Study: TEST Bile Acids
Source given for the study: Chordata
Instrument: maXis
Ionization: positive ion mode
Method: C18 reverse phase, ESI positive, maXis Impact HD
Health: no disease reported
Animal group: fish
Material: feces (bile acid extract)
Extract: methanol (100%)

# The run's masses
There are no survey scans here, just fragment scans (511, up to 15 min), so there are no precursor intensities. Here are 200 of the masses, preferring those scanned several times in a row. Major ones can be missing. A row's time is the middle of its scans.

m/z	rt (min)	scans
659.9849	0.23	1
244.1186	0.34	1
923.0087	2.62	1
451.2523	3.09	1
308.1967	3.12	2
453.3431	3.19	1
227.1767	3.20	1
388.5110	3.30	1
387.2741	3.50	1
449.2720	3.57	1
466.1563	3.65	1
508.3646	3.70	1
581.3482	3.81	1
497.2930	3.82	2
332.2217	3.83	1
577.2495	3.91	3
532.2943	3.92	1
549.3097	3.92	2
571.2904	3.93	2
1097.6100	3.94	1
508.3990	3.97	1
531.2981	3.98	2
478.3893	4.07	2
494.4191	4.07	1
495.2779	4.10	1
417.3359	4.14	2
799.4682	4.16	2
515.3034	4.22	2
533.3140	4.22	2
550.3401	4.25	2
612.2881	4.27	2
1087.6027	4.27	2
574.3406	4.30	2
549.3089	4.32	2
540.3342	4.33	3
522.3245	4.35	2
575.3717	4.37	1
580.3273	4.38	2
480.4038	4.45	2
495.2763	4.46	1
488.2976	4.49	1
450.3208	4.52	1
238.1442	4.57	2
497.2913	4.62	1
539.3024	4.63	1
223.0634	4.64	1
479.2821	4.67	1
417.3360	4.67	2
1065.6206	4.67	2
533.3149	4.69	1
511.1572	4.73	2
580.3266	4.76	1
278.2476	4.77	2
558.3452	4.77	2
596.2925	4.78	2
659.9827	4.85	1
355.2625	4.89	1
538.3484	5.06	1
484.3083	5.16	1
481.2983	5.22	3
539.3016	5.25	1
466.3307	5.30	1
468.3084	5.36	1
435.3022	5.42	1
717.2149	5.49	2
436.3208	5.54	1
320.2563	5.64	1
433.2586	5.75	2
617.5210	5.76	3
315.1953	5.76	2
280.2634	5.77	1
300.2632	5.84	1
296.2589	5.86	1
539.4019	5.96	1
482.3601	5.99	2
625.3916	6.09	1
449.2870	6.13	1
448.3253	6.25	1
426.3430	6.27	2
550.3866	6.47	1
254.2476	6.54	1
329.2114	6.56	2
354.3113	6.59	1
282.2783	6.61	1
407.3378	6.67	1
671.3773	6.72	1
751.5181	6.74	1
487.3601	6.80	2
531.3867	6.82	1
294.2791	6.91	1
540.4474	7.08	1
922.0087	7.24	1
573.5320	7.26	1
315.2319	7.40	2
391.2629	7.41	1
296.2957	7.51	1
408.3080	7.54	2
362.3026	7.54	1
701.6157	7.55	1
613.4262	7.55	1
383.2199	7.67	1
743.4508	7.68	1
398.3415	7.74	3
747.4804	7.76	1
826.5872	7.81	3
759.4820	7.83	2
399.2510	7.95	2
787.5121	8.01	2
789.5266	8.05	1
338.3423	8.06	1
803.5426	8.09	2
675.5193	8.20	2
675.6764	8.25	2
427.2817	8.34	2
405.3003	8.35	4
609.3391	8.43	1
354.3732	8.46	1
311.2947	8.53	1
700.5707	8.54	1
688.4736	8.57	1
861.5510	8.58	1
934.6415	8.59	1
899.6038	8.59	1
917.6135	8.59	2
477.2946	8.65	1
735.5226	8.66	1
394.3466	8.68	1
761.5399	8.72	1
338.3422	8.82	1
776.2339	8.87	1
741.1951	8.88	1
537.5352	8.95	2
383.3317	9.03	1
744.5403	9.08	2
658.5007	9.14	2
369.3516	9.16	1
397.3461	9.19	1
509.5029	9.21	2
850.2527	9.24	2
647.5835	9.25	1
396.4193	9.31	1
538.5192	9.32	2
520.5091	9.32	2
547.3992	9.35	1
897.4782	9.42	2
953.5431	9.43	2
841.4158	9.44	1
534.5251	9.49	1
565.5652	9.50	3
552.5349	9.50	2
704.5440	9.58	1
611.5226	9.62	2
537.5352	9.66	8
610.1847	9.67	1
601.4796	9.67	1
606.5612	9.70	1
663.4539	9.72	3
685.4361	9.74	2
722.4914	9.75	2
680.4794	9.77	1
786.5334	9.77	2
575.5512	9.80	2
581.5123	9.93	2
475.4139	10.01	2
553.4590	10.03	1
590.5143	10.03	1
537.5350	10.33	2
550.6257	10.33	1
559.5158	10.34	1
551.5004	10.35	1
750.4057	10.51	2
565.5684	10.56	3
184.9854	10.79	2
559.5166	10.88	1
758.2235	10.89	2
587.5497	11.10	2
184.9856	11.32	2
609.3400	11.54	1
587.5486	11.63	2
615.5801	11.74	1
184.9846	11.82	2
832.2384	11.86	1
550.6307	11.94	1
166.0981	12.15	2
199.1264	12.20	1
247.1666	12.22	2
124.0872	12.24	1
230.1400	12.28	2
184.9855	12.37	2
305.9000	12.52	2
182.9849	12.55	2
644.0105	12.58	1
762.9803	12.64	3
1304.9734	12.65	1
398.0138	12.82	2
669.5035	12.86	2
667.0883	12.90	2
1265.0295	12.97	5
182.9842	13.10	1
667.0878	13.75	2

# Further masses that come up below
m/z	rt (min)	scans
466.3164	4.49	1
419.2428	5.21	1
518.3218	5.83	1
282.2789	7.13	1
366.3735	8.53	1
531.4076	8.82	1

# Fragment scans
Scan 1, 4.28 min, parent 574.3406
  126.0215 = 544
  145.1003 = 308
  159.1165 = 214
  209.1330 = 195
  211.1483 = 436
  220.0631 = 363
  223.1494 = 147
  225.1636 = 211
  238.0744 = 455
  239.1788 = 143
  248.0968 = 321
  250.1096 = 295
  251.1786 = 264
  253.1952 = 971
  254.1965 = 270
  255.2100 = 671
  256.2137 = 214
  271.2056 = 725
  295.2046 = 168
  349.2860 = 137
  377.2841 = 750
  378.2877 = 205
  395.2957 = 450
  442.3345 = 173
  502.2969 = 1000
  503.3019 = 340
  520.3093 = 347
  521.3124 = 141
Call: Likely CC(CCC(O)C(C)C(=O)NCCS(=O)(=O)O)C1CCC2C3C(O)CC4CC(O)CCC4(C)C3CC(O)C12C or a close isomer (C29H51NO8S, [M+H]+). Likely class: Steroids and steroid derivatives.
Peaks: 126.0215: C2H8NO3S+; 145.1003: C11H13+; 159.1165: C12H15+; 209.1330: C16H17+; 211.1483: C16H19+; 220.0631: C8H14NO4S+; 225.1636: C17H21+; 238.0744: C8H16NO5S+; 239.1788: C18H23+; 251.1786: C19H23+; 253.1952: C19H25+; 255.2100: C19H27+; 271.2056: C19H27O+; 295.2046: C21H27O+; 377.2841: C27H37O+; 395.2957: C27H39O2+; 442.3345: C25H48NO3S+; 502.2969: C29H44NO4S+; 520.3093: C29H46NO5S+

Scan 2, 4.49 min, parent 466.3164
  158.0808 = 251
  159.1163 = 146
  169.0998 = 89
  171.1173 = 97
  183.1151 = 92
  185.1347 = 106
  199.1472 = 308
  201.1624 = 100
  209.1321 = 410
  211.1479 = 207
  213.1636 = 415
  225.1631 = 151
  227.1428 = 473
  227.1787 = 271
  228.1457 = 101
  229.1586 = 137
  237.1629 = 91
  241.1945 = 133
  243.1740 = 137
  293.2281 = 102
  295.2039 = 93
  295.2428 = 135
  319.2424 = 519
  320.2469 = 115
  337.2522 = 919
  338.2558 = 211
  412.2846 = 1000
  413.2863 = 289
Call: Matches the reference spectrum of glycocholic acid. Formula C26H43NO6, ion [M+H]+, structure CC(CCC(=O)NCC(=O)O)C1CCC2C3C(O)CC4CC(O)CCC4(C)C3CC(O)C12C.
Peaks: 158.0808: C7H12NO3+ from *C(C)CCC(=O)NCC(=O)O; 159.1163: C12H15+; 171.1173: C13H15+; 199.1472: C15H19+; 209.1321: C16H17+; 211.1479: C16H19+; 213.1636: C16H21+; 225.1631: C17H21+; 227.1428: C16H19O+; 227.1787: C17H23+; 229.1586: C16H21O+; 237.1629: C18H21+; 241.1945: C18H25+; 243.1740: C17H23O+; 319.2424: C24H31+; 337.2522: C24H33O+; 412.2846: C26H38NO3+

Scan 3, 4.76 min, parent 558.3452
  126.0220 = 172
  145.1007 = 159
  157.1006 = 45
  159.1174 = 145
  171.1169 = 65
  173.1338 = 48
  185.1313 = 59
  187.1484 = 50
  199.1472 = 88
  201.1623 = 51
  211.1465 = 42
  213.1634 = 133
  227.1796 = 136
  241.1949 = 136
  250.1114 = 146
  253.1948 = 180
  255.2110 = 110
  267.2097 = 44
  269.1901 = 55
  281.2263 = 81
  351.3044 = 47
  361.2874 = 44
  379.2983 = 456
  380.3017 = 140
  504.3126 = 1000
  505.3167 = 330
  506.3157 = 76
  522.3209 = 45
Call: Tentatively CC(CCCC(C)C1CCC2C3C(O)CC4CC(O)CCC4(C)C3CC(O)C12C)C(=O)NCCS(=O)(=O)O or a related isomer (C29H51NO7S, [M+H]+). Likely class: Steroids and steroid derivatives.
Chance of each structure for C29H51NO7S [M+H]+: CC(CCCC(C)C1CCC2C3C(O)CC4CC(O)CCC4(C)C3CC(O)C12C)C(=O)NCCS(=O)(=O)O, p=0.27; CC(CCCC(C)C1C(O)CC2C3C(O)CC4CC(O)CCC4(C)C3CCC21C)C(=O)NCCS(=O)(=O)O (in silico), p=0.06; CC(CCCC(C)C1CCC2C3C(O)CC4CC(O)CC(O)C4(C)C3CCC12C)C(=O)NCCS(=O)(=O)O, p=0.05; none of these, p=0.62
Peaks: 126.0220: C2H8NO3S+; 145.1007: C11H13+; 157.1006: C12H13+; 159.1174: C12H15+; 171.1169: C13H15+; 187.1484: C14H19+; 199.1472: C15H19+; 213.1634: C16H21+; 227.1796: C17H23+; 241.1949: C18H25+; 250.1114: C10H20NO4S+; 253.1948: C19H25+; 255.2110: C19H27+; 267.2097: C20H27+; 269.1901: C19H25O+; 281.2263: C21H29+; 351.3044: C26H39+; 361.2874: C27H37+; 379.2983: C27H39O+; 504.3126: C29H46NO4S+

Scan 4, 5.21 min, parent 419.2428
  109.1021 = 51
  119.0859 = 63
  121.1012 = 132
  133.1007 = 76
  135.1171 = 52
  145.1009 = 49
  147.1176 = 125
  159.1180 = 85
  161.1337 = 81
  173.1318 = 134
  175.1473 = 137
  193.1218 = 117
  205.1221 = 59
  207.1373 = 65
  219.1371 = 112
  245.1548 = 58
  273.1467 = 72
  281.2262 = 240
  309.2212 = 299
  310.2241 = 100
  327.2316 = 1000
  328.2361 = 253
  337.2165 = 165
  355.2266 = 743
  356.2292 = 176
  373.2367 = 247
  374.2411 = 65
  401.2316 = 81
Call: [M+H]+ of C24H34O6; best candidate, uncertain: CC(C)C1=CC23CCC4C(C)(C(=O)O)CCCC4(C)C2CC1C(C(=O)O)C3C(=O)O.
Chance of each structure for C24H34O6 [M+H]+: CC(C)C1=CC23CCC4C(C)(C(=O)O)CCCC4(C)C2CC1C(C(=O)O)C3C(=O)O, p=0.56; CC(C)C12C=C3C(CC4C(C)(C(=O)O)CCCC4(C)C3CC1)C(C(=O)O)C2C(=O)O, p=0.07; CC(C)C1=CC23CCC4C(C)(C(=O)O)CCCC4(C)C2CC1C(OC=O)C3OC=O, p=0.05; CC(C)C1=CC23CCC4C(C)(C(=O)O)CCCC4(C)C2CC1C(OC=O)C3C(=O)O, p=0.05; none of these, p=0.27
Peaks: 109.1021: C8H13+; 119.0859: C9H11+; 121.1012: C9H13+; 133.1007: C10H13+; 135.1171: C10H15+; 145.1009: C11H13+; 147.1176: C11H15+; 173.1318: C13H17+; 175.1473: C13H19+; 193.1218: C12H17O2+; 205.1221: C13H17O2+; 207.1373: C13H19O2+; 219.1371: C14H19O2+; 281.2262: C21H29+; 309.2212: C22H29O+; 327.2316: C22H31O2+; 337.2165: C23H29O2+; 355.2266: C23H31O3+; 373.2367: C23H33O4+; 401.2316: C24H33O5+

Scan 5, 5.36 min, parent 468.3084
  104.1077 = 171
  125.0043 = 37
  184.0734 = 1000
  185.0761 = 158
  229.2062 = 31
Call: [M+H]+ of LPC 14:0, C22H46NO7P (rule-based lipid annotation). Branching and the place of the chain on the backbone are not determined.
Peaks: 104.1077: C5H14NO+; 184.0734: C5H15NO4P+

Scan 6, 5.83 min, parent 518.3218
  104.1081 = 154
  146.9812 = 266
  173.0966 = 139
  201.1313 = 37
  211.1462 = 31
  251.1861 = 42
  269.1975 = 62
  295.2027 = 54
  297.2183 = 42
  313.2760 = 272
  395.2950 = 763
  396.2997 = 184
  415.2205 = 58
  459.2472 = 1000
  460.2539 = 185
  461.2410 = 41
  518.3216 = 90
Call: Likely the lipid LPC 16:0 (C24H50NO7P, [M+Na]+).
Peaks: 146.9812: C2H5NaO4P+; 173.0966: C12H13O+; 295.2027: C14H32O4P+; 297.2183: C14H34O4P+; 313.2760: C22H35N+•; 415.2205: C19H37NaO6P+; 459.2472: C21H41NaO7P+; 518.3216: C24H50NNaO7P+ precursor

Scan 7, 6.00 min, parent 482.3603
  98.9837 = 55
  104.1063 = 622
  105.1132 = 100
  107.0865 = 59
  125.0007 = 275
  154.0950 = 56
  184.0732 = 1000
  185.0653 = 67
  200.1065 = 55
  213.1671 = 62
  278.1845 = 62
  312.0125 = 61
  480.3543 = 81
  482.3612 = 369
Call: Likely the lipid LPC O-16:0 (C24H52NO6P, [M+H]+).
Peaks: 98.9837: H4O4P+; 104.1063: C5H14NO+; 125.0007: C2H6O4P+; 184.0732: C5H15NO4P+

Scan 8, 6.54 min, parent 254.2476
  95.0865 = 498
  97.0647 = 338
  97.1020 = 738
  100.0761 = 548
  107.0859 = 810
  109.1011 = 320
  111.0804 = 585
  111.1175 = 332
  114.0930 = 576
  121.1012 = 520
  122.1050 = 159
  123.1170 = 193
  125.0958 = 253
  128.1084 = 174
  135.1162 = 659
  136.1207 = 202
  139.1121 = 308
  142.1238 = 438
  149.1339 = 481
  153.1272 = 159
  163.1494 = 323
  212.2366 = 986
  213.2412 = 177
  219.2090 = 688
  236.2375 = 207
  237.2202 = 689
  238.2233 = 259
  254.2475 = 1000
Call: A weak lead: FA 16:1 amide, C16H31NO, [M+H]+.
Peaks: 95.0865: C7H11+; 97.0647: C6H9O+; 97.1020: C7H13+; 100.0761: C5H10NO+; 107.0859: C8H11+; 109.1011: C8H13+; 111.0804: C7H11O+; 111.1175: C8H15+; 121.1012: C9H13+; 123.1170: C9H15+; 125.0958: C8H13O+; 135.1162: C10H15+; 139.1121: C9H15O+; 153.1272: C10H17O+; 212.2366: C14H30N+; 236.2375: C16H30N+; 254.2475: C16H32NO+ precursor

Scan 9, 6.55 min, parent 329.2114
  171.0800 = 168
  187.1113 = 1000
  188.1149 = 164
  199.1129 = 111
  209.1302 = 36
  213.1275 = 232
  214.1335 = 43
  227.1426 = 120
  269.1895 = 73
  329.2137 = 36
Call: [M+H]+ of C21H28O3; best candidate, uncertain: methyl 7-oxodehydroabietate, COC(=O)C1(C)CCCC2(C)c3ccc(C(C)C)cc3C(=O)CC12. Likely class: Prenol lipids.
Chance of each structure for C21H28O3 [M+H]+: methyl 7-oxodehydroabietate, COC(=O)C1(C)CCCC2(C)c3ccc(C(C)C)cc3C(=O)CC12, p=0.54; Cc1c(C(C)C)ccc2c1C(=O)CC1C(C)(C(=O)O)CCCC21C, p=0.04; none of these, p=0.42
Peaks: 171.0800: C12H11O+; 187.1113: C13H15O+; 213.1275: C15H17O+; 227.1426: C16H19O+; 269.1895: C19H25O+; 329.2137: C21H29O3+ precursor

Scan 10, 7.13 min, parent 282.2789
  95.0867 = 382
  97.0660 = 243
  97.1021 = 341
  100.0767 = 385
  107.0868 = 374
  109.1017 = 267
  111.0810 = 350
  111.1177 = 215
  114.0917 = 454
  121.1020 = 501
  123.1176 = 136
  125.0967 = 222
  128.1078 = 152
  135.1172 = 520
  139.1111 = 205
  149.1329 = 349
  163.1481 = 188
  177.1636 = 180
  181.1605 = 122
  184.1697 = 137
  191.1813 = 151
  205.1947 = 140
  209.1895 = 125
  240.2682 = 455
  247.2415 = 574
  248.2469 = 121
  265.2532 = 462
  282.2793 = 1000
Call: A weak lead: FA 18:1 amide, C18H35NO, [M+H]+.
Peaks: 97.1021: C7H13+; 109.1017: C8H13+; 111.0810: C7H11O+; 111.1177: C8H15+; 114.0917: C6H12NO+; 121.1020: C9H13+; 123.1176: C9H15+; 125.0967: C8H13O+; 128.1078: C7H14NO+; 135.1172: C10H15+; 139.1111: C9H15O+; 149.1329: C11H17+; 184.1697: C11H22NO+; 205.1947: C15H25+; 209.1895: C14H25O+; 240.2682: C16H34N+; 247.2415: C18H31+; 265.2532: C18H33O+; 282.2793: C18H36NO+ precursor

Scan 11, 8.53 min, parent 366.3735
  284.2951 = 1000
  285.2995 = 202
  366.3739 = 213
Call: Likely N-cyclohexyloctadecanamide, CCCCCCCCCCCCCCCCCC(=O)NC1CCCCC1 or a close isomer (C24H47NO, [M+H]+).
Peaks: 284.2951: C18H38NO+; 366.3739: C24H48NO+ precursor

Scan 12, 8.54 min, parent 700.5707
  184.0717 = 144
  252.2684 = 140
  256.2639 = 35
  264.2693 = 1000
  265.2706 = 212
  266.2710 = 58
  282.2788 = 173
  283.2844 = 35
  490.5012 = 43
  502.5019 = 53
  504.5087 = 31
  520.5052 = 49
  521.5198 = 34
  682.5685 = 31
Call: [M+H]+ of HexCer 18:1;O2/16:0, C40H77NO8 (rule-based lipid annotation).
Peaks: 252.2684: C17H34N+; 264.2693: C18H34N+; 282.2788: C18H36NO+

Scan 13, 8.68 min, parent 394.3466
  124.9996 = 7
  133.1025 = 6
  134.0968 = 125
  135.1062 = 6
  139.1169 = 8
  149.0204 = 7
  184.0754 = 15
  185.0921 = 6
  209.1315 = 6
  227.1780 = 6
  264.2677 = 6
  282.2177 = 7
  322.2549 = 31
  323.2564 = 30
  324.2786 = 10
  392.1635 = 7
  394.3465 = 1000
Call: [M+H]+ of C28H43N; best candidate, uncertain: DODPA, CC(C)(C)CC(C)(C)c1ccc(Nc2ccc(C(C)(C)CC(C)(C)C)cc2)cc1. A better scan would help confirm this.
Chance of each structure for C28H43N [M+H]+: DODPA, CC(C)(C)CC(C)(C)c1ccc(Nc2ccc(C(C)(C)CC(C)(C)C)cc2)cc1, p=0.66; CCCCCC(C)(C)c1ccc(Nc2ccc(C(C)(C)CCCCC)cc2)cc1, p=0.11; CCC(C)(C)C(C)(C)c1ccc(Nc2ccc(C(C)(C)C(C)(C)CC)cc2)cc1, p=0.04; none of these, p=0.19
Peaks: 134.0968: C9H12N+; 209.1315: C16H17+; 264.2677: C18H34N+; 394.3465: C28H44N+ precursor

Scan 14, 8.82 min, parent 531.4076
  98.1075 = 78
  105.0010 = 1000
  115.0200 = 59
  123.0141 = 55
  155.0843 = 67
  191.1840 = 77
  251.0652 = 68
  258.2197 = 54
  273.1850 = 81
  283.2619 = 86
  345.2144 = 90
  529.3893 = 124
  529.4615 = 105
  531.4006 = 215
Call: Likely CCCCCCCCCCCCOC(=O)CCSCCC(=O)OCCCCCCC(O)CCCCC or a close isomer (C30H58O5S, [M+H]+). Likely class: Carboxylic acids and derivatives. A better scan would help confirm this.
Peaks: 105.0010: C3H5O2S+; 273.1850: C18H25O2+; 283.2619: C18H35O2+

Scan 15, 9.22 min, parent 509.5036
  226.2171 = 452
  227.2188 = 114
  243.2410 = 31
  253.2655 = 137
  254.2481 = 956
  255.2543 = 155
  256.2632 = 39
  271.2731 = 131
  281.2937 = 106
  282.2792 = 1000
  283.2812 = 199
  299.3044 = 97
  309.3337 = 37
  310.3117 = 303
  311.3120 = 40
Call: Tentatively N-[2-(tetradecanoylamino)ethyl]hexadecanamide, CCCCCCCCCCCCCCCC(=O)NCCNC(=O)CCCCCCCCCCCCC or a related isomer (C32H64N2O2, [M+H]+). Likely class: Fatty Acyls.
Peaks: 226.2171: C14H28NO+; 254.2481: C16H32NO+; 282.2792: C18H36NO+; 299.3044: C18H39N2O+; 310.3117: C20H40NO+

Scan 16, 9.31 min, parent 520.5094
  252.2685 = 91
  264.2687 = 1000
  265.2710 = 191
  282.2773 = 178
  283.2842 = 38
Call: Cer 18:1;O2/16:0, C34H67NO3, [M+H-H2O]+; ceramide by its class-specific fragments. Double-bond positions are not determined.
Peaks: 252.2685: C17H34N+; 264.2687: C18H34N+

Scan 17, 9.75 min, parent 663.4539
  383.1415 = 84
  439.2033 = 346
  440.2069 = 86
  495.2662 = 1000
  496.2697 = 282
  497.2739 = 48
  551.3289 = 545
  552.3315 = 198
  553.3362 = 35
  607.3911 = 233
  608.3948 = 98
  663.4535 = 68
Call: Level 2: Tris(2,4-di-tert-butylphenyl)phosphate | C42H63O4P | [M+H]+ | CC(C)(C)c1ccc(OP(=O)(Oc2ccc(C(C)(C)C)cc2C(C)(C)C)Oc2ccc(C(C)(C)C)cc2C(C)(C)C)c(C(C)(C)C)c1. (Organic acids and derivatives > Organic phosphoric acids and derivatives).
Peaks: 383.1415: C22H24O4P+; 439.2033: C26H32O4P+; 495.2662: C30H40O4P+; 551.3289: C34H48O4P+; 607.3911: C38H56O4P+; 663.4535: C42H64O4P+ precursor

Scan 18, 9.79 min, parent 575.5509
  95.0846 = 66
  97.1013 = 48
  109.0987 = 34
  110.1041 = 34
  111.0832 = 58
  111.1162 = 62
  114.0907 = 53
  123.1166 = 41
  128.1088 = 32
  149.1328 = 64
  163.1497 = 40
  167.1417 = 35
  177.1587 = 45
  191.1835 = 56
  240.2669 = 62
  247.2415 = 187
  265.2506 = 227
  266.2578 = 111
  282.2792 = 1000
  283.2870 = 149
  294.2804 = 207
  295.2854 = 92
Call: Tentatively N-[[[(E)-octadec-9-enoyl]amino]methyl]octadec-9-enamide, CCCCCCCCC=CCCCCCCCC(=O)NCNC(=O)CCCCCCCC=CCCCCCCCC or a related isomer (C37H70N2O2, [M+H]+).
Chance of each structure for C37H70N2O2 [M+H]+: N-[[[(E)-octadec-9-enoyl]amino]methyl]octadec-9-enamide, CCCCCCCCC=CCCCCCCCC(=O)NCNC(=O)CCCCCCCC=CCCCCCCCC, p=0.43; none of these, p=0.57
Peaks: 95.0846: C7H11+; 97.1013: C7H13+; 111.1162: C8H15+; 114.0907: C6H12NO+; 123.1166: C9H15+; 149.1328: C11H17+; 247.2415: C18H31+; 282.2792: C18H36NO+

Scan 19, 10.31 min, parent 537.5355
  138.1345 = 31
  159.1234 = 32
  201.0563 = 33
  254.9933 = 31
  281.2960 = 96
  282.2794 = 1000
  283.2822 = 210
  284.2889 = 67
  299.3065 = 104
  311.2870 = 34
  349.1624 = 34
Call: Tentatively N-[2-(hexadecanoylamino)ethyl]hexadecanamide, CCCCCCCCCCCCCCCC(=O)NCCNC(=O)CCCCCCCCCCCCCCC or a related isomer (C34H68N2O2, [M+H]+). Likely class: Fatty Acyls. A better scan would help confirm this.
Peaks: 281.2960: C18H37N2+; 282.2794: C18H36NO+; 299.3065: C18H39N2O+

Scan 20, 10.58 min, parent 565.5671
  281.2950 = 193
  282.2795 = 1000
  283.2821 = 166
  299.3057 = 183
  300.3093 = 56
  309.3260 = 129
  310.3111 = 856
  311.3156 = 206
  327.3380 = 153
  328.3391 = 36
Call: Likely N-[2-(hexadecanoylamino)ethyl]octadecanamide, CCCCCCCCCCCCCCCCCC(=O)NCCNC(=O)CCCCCCCCCCCCCCC or a close isomer (C36H72N2O2, [M+H]+). Likely class: Fatty Acyls.
Peaks: 281.2950: C18H37N2+; 282.2795: C18H36NO+; 299.3057: C18H39N2O+; 309.3260: C20H41N2+; 310.3111: C20H40NO+; 327.3380: C20H43N2O+

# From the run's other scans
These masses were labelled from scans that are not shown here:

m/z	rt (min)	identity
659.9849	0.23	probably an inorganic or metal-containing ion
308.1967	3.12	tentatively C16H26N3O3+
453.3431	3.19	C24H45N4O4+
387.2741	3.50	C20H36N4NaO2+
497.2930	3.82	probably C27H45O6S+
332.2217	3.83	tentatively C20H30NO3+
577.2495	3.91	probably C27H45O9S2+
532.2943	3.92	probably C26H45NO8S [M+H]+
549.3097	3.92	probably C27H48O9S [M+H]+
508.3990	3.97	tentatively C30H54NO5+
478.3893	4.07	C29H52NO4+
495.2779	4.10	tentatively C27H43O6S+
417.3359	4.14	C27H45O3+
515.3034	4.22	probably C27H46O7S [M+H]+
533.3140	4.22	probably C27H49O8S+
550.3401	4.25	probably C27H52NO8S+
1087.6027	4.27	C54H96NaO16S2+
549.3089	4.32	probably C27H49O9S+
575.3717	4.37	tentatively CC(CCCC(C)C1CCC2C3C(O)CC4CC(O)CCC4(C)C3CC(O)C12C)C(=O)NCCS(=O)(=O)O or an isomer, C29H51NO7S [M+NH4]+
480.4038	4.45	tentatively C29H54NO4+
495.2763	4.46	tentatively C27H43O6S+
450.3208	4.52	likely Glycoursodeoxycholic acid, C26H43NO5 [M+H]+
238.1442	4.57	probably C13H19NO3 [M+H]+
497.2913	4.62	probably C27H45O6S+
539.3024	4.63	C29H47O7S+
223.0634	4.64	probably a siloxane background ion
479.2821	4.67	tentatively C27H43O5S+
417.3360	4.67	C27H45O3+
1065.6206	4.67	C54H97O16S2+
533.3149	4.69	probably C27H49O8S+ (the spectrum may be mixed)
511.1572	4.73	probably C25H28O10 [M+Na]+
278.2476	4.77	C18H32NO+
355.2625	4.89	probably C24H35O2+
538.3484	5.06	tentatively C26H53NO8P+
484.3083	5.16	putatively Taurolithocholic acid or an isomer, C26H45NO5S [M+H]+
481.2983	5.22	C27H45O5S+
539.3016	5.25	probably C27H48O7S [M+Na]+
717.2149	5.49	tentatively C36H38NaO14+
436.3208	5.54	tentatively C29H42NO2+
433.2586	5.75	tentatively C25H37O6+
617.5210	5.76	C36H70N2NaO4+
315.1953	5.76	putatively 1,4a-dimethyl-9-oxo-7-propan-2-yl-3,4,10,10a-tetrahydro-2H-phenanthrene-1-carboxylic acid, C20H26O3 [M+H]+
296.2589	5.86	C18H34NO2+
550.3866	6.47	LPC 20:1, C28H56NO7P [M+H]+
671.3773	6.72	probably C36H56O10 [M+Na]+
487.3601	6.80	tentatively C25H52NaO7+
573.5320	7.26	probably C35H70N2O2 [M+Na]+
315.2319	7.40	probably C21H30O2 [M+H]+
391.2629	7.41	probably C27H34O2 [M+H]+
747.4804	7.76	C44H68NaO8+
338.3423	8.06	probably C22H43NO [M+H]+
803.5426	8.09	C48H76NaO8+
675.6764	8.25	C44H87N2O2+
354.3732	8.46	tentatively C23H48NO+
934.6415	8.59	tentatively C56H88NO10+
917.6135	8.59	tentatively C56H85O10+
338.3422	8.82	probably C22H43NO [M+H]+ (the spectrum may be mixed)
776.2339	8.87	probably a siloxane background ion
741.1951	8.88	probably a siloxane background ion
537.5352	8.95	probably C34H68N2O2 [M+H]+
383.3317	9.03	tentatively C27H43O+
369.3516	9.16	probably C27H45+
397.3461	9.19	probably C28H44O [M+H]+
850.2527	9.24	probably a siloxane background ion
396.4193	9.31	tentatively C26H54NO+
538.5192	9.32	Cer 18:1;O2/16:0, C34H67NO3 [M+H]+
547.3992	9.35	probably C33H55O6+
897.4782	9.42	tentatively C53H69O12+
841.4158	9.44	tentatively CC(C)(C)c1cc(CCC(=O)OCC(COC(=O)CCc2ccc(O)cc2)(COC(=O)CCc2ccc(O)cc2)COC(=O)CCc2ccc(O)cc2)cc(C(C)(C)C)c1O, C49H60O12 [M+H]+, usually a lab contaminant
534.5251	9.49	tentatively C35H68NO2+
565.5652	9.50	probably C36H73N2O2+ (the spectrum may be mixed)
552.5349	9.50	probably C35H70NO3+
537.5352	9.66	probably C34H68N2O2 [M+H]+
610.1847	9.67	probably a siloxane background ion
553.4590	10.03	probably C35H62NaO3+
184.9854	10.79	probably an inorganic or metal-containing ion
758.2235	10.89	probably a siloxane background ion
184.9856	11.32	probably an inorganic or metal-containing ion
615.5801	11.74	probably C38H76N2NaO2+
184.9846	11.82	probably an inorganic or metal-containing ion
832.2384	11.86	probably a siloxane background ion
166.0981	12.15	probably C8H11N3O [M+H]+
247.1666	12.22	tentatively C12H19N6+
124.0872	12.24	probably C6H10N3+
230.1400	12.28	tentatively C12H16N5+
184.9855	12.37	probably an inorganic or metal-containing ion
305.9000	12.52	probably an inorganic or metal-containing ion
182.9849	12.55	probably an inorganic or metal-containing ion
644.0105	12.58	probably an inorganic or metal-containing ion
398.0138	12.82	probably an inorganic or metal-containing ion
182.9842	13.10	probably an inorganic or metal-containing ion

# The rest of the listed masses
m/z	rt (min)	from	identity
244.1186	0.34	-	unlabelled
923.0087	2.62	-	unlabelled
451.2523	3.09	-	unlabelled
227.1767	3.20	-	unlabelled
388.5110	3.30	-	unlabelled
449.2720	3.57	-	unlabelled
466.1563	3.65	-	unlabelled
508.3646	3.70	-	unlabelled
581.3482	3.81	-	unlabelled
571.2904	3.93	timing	probably [M+Na]+ of the molecule that gives 549.3097 (C27H48O9S)
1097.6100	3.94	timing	probably [2M+H]+ of the molecule that gives 549.3097 (C27H48O9S)
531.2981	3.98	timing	probably [M+H-H2O]+ of the molecule that gives 549.3097 (C27H48O9S)
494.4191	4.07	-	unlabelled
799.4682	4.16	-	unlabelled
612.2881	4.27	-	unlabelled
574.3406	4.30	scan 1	likely CC(CCC(O)C(C)C(=O)NCCS(=O)(=O)O)C1CCC2C3C(O)CC4CC(O)CCC4(C)C3CC(O)C12C or an isomer, C29H51NO8S [M+H]+
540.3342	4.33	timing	probably [M+H-H2O]+ of the molecule that gives 575.3717 (C29H51NO7S)
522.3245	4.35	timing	probably [M+H-2H2O]+ of the molecule that gives 575.3717 (C29H51NO7S)
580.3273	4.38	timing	probably [M+Na]+ of the molecule that gives 575.3717 (C29H51NO7S)
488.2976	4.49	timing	probably [M+Na]+ of the molecule that gives 466.3164 (putatively glycocholic acid)
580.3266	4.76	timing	probably [M+Na]+ of the molecule that gives 558.3452 (C29H51NO7S)
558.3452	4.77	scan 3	tentatively CC(CCCC(C)C1CCC2C3C(O)CC4CC(O)CCC4(C)C3CC(O)C12C)C(=O)NCCS(=O)(=O)O or an isomer, C29H51NO7S [M+H]+
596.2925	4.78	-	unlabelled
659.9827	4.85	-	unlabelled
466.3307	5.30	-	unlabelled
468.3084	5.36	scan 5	LPC 14:0, C22H46NO7P [M+H]+
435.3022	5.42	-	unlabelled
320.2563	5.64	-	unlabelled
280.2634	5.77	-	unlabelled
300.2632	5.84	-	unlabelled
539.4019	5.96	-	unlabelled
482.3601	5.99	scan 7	likely LPC O-16:0, C24H52NO6P [M+H]+
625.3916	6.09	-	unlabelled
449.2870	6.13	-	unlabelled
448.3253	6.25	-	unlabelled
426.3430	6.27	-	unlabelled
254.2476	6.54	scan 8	tentatively FA 16:1 amide, C16H31NO [M+H]+
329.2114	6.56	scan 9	tentatively methyl 7-oxodehydroabietate, C21H28O3 [M+H]+
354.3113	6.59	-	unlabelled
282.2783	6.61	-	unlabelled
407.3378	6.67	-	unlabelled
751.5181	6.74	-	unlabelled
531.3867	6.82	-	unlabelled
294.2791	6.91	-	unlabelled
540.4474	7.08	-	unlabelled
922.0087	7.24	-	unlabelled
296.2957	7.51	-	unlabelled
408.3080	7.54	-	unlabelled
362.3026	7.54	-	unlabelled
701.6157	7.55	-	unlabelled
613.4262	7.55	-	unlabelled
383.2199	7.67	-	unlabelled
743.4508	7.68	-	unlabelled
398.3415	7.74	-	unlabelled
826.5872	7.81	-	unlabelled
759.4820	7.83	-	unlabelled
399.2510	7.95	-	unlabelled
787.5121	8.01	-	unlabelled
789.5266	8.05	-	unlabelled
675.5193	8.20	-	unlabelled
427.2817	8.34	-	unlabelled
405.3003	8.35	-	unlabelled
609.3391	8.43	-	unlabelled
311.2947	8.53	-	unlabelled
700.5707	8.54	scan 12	HexCer 18:1;O2/16:0, C40H77NO8 [M+H]+
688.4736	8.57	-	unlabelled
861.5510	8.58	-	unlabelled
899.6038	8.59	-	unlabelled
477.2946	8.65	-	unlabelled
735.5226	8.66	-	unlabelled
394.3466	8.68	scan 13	tentatively DODPA, C28H43N [M+H]+, usually a lab contaminant
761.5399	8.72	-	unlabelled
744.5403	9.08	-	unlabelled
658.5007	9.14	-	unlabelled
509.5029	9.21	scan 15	tentatively N-[2-(tetradecanoylamino)ethyl]hexadecanamide or an isomer, C32H64N2O2 [M+H]+, usually a lab contaminant
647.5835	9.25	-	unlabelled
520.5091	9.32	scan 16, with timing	probably [M+H-H2O]+ of the molecule that gives 538.5192 (Cer 18:1;O2/16:0)
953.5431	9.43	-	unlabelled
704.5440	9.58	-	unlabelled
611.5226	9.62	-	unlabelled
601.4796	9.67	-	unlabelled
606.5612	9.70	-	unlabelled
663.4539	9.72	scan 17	putatively Tris(2,4-di-tert-butylphenyl)phosphate, C42H63O4P [M+H]+, usually a lab contaminant
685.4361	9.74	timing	probably [M+Na]+ of the molecule that gives 663.4539 (putatively Tris(2,4-di-tert-butylphenyl)phosphate), usually a lab contaminant
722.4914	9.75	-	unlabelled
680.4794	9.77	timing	probably [M+NH4]+ of the molecule that gives 663.4539 (putatively Tris(2,4-di-tert-butylphenyl)phosphate), usually a lab contaminant
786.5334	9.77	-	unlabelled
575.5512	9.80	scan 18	tentatively N-[[[(E)-octadec-9-enoyl]amino]methyl]octadec-9-enamide or an isomer, C37H70N2O2 [M+H]+, usually a lab contaminant
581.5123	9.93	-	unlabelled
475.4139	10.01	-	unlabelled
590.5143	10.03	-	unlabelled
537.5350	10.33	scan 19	tentatively N-[2-(hexadecanoylamino)ethyl]hexadecanamide or an isomer, C34H68N2O2 [M+H]+, usually a lab contaminant
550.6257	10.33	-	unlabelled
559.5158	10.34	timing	probably [M+Na]+ of the molecule that gives 537.5350 (tentatively N-[2-(hexadecanoylamino)ethyl]hexadecanamide or an isomer), usually a lab contaminant
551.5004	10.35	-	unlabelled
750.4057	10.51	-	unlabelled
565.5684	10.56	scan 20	likely N-[2-(hexadecanoylamino)ethyl]octadecanamide or an isomer, C36H72N2O2 [M+H]+, usually a lab contaminant
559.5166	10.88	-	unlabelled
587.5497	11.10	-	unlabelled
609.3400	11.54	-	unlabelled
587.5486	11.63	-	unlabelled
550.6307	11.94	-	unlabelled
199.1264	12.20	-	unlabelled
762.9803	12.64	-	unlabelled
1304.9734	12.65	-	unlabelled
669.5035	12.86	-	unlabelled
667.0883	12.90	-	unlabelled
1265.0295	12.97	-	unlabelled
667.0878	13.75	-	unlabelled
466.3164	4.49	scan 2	putatively glycocholic acid, C26H43NO6 [M+H]+
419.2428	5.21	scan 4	tentatively CC(C)C1=CC23CCC4C(C)(C(=O)O)CCCC4(C)C2CC1C(C(=O)O)C3C(=O)O, C24H34O6 [M+H]+
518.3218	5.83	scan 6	likely LPC 16:0, C24H50NO7P [M+Na]+
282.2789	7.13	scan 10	tentatively FA 18:1 amide, C18H35NO [M+H]+, usually a lab contaminant
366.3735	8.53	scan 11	likely N-cyclohexyloctadecanamide or an isomer, C24H47NO [M+H]+, usually a lab contaminant
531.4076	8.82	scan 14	likely CCCCCCCCCCCCOC(=O)CCSCCC(=O)OCCCCCCC(O)CCCCC or an isomer, C30H58O5S [M+H]+, usually a lab contaminant

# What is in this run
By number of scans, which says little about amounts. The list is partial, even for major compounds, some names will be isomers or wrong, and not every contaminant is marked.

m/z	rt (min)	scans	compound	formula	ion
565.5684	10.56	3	likely N-[2-(hexadecanoylamino)ethyl]octadecanamide or an isomer, usually a lab contaminant	C36H72N2O2	[M+H]+
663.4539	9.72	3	putatively Tris(2,4-di-tert-butylphenyl)phosphate, usually a lab contaminant	C42H63O4P	[M+H]+
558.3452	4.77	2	tentatively CC(CCCC(C)C1CCC2C3C(O)CC4CC(O)CCC4(C)C3CC(O)C12C)C(=O)NCCS(=O)(=O)O or an isomer	C29H51NO7S	[M+H]+
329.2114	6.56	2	tentatively methyl 7-oxodehydroabietate	C21H28O3	[M+H]+
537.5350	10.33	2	tentatively N-[2-(hexadecanoylamino)ethyl]hexadecanamide or an isomer, usually a lab contaminant	C34H68N2O2	[M+H]+
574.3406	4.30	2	likely CC(CCC(O)C(C)C(=O)NCCS(=O)(=O)O)C1CCC2C3C(O)CC4CC(O)CCC4(C)C3CC(O)C12C or an isomer	C29H51NO8S	[M+H]+
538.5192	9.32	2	Cer 18:1;O2/16:0	C34H67NO3	[M+H]+
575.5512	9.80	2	tentatively N-[[[(E)-octadec-9-enoyl]amino]methyl]octadec-9-enamide or an isomer, usually a lab contaminant	C37H70N2O2	[M+H]+
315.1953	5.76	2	putatively 1,4a-dimethyl-9-oxo-7-propan-2-yl-3,4,10,10a-tetrahydro-2H-phenanthrene-1-carboxylic acid	C20H26O3	[M+H]+
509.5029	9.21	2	tentatively N-[2-(tetradecanoylamino)ethyl]hexadecanamide or an isomer, usually a lab contaminant	C32H64N2O2	[M+H]+
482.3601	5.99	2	likely LPC O-16:0	C24H52NO6P	[M+H]+
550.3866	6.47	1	LPC 20:1	C28H56NO7P	[M+H]+
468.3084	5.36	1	LPC 14:0	C22H46NO7P	[M+H]+
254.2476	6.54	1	tentatively FA 16:1 amide	C16H31NO	[M+H]+
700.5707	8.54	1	HexCer 18:1;O2/16:0	C40H77NO8	[M+H]+
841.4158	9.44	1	tentatively CC(C)(C)c1cc(CCC(=O)OCC(COC(=O)CCc2ccc(O)cc2)(COC(=O)CCc2ccc(O)cc2)COC(=O)CCc2ccc(O)cc2)cc(C(C)(C)C)c1O, usually a lab contaminant	C49H60O12	[M+H]+
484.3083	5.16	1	putatively Taurolithocholic acid or an isomer	C26H45NO5S	[M+H]+
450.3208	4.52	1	likely Glycoursodeoxycholic acid	C26H43NO5	[M+H]+
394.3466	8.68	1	tentatively DODPA, usually a lab contaminant	C28H43N	[M+H]+
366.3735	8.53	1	likely N-cyclohexyloctadecanamide or an isomer, usually a lab contaminant	C24H47NO	[M+H]+
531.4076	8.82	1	likely CCCCCCCCCCCCOC(=O)CCSCCC(=O)OCCCCCCC(O)CCCCC or an isomer, usually a lab contaminant	C30H58O5S	[M+H]+
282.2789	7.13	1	tentatively FA 18:1 amide, usually a lab contaminant	C18H35NO	[M+H]+
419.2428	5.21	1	tentatively CC(C)C1=CC23CCC4C(C)(C(=O)O)CCCC4(C)C2CC1C(C(=O)O)C3C(=O)O	C24H34O6	[M+H]+
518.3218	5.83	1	likely LPC 16:0	C24H50NO7P	[M+Na]+
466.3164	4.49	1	putatively glycocholic acid	C26H43NO6	[M+H]+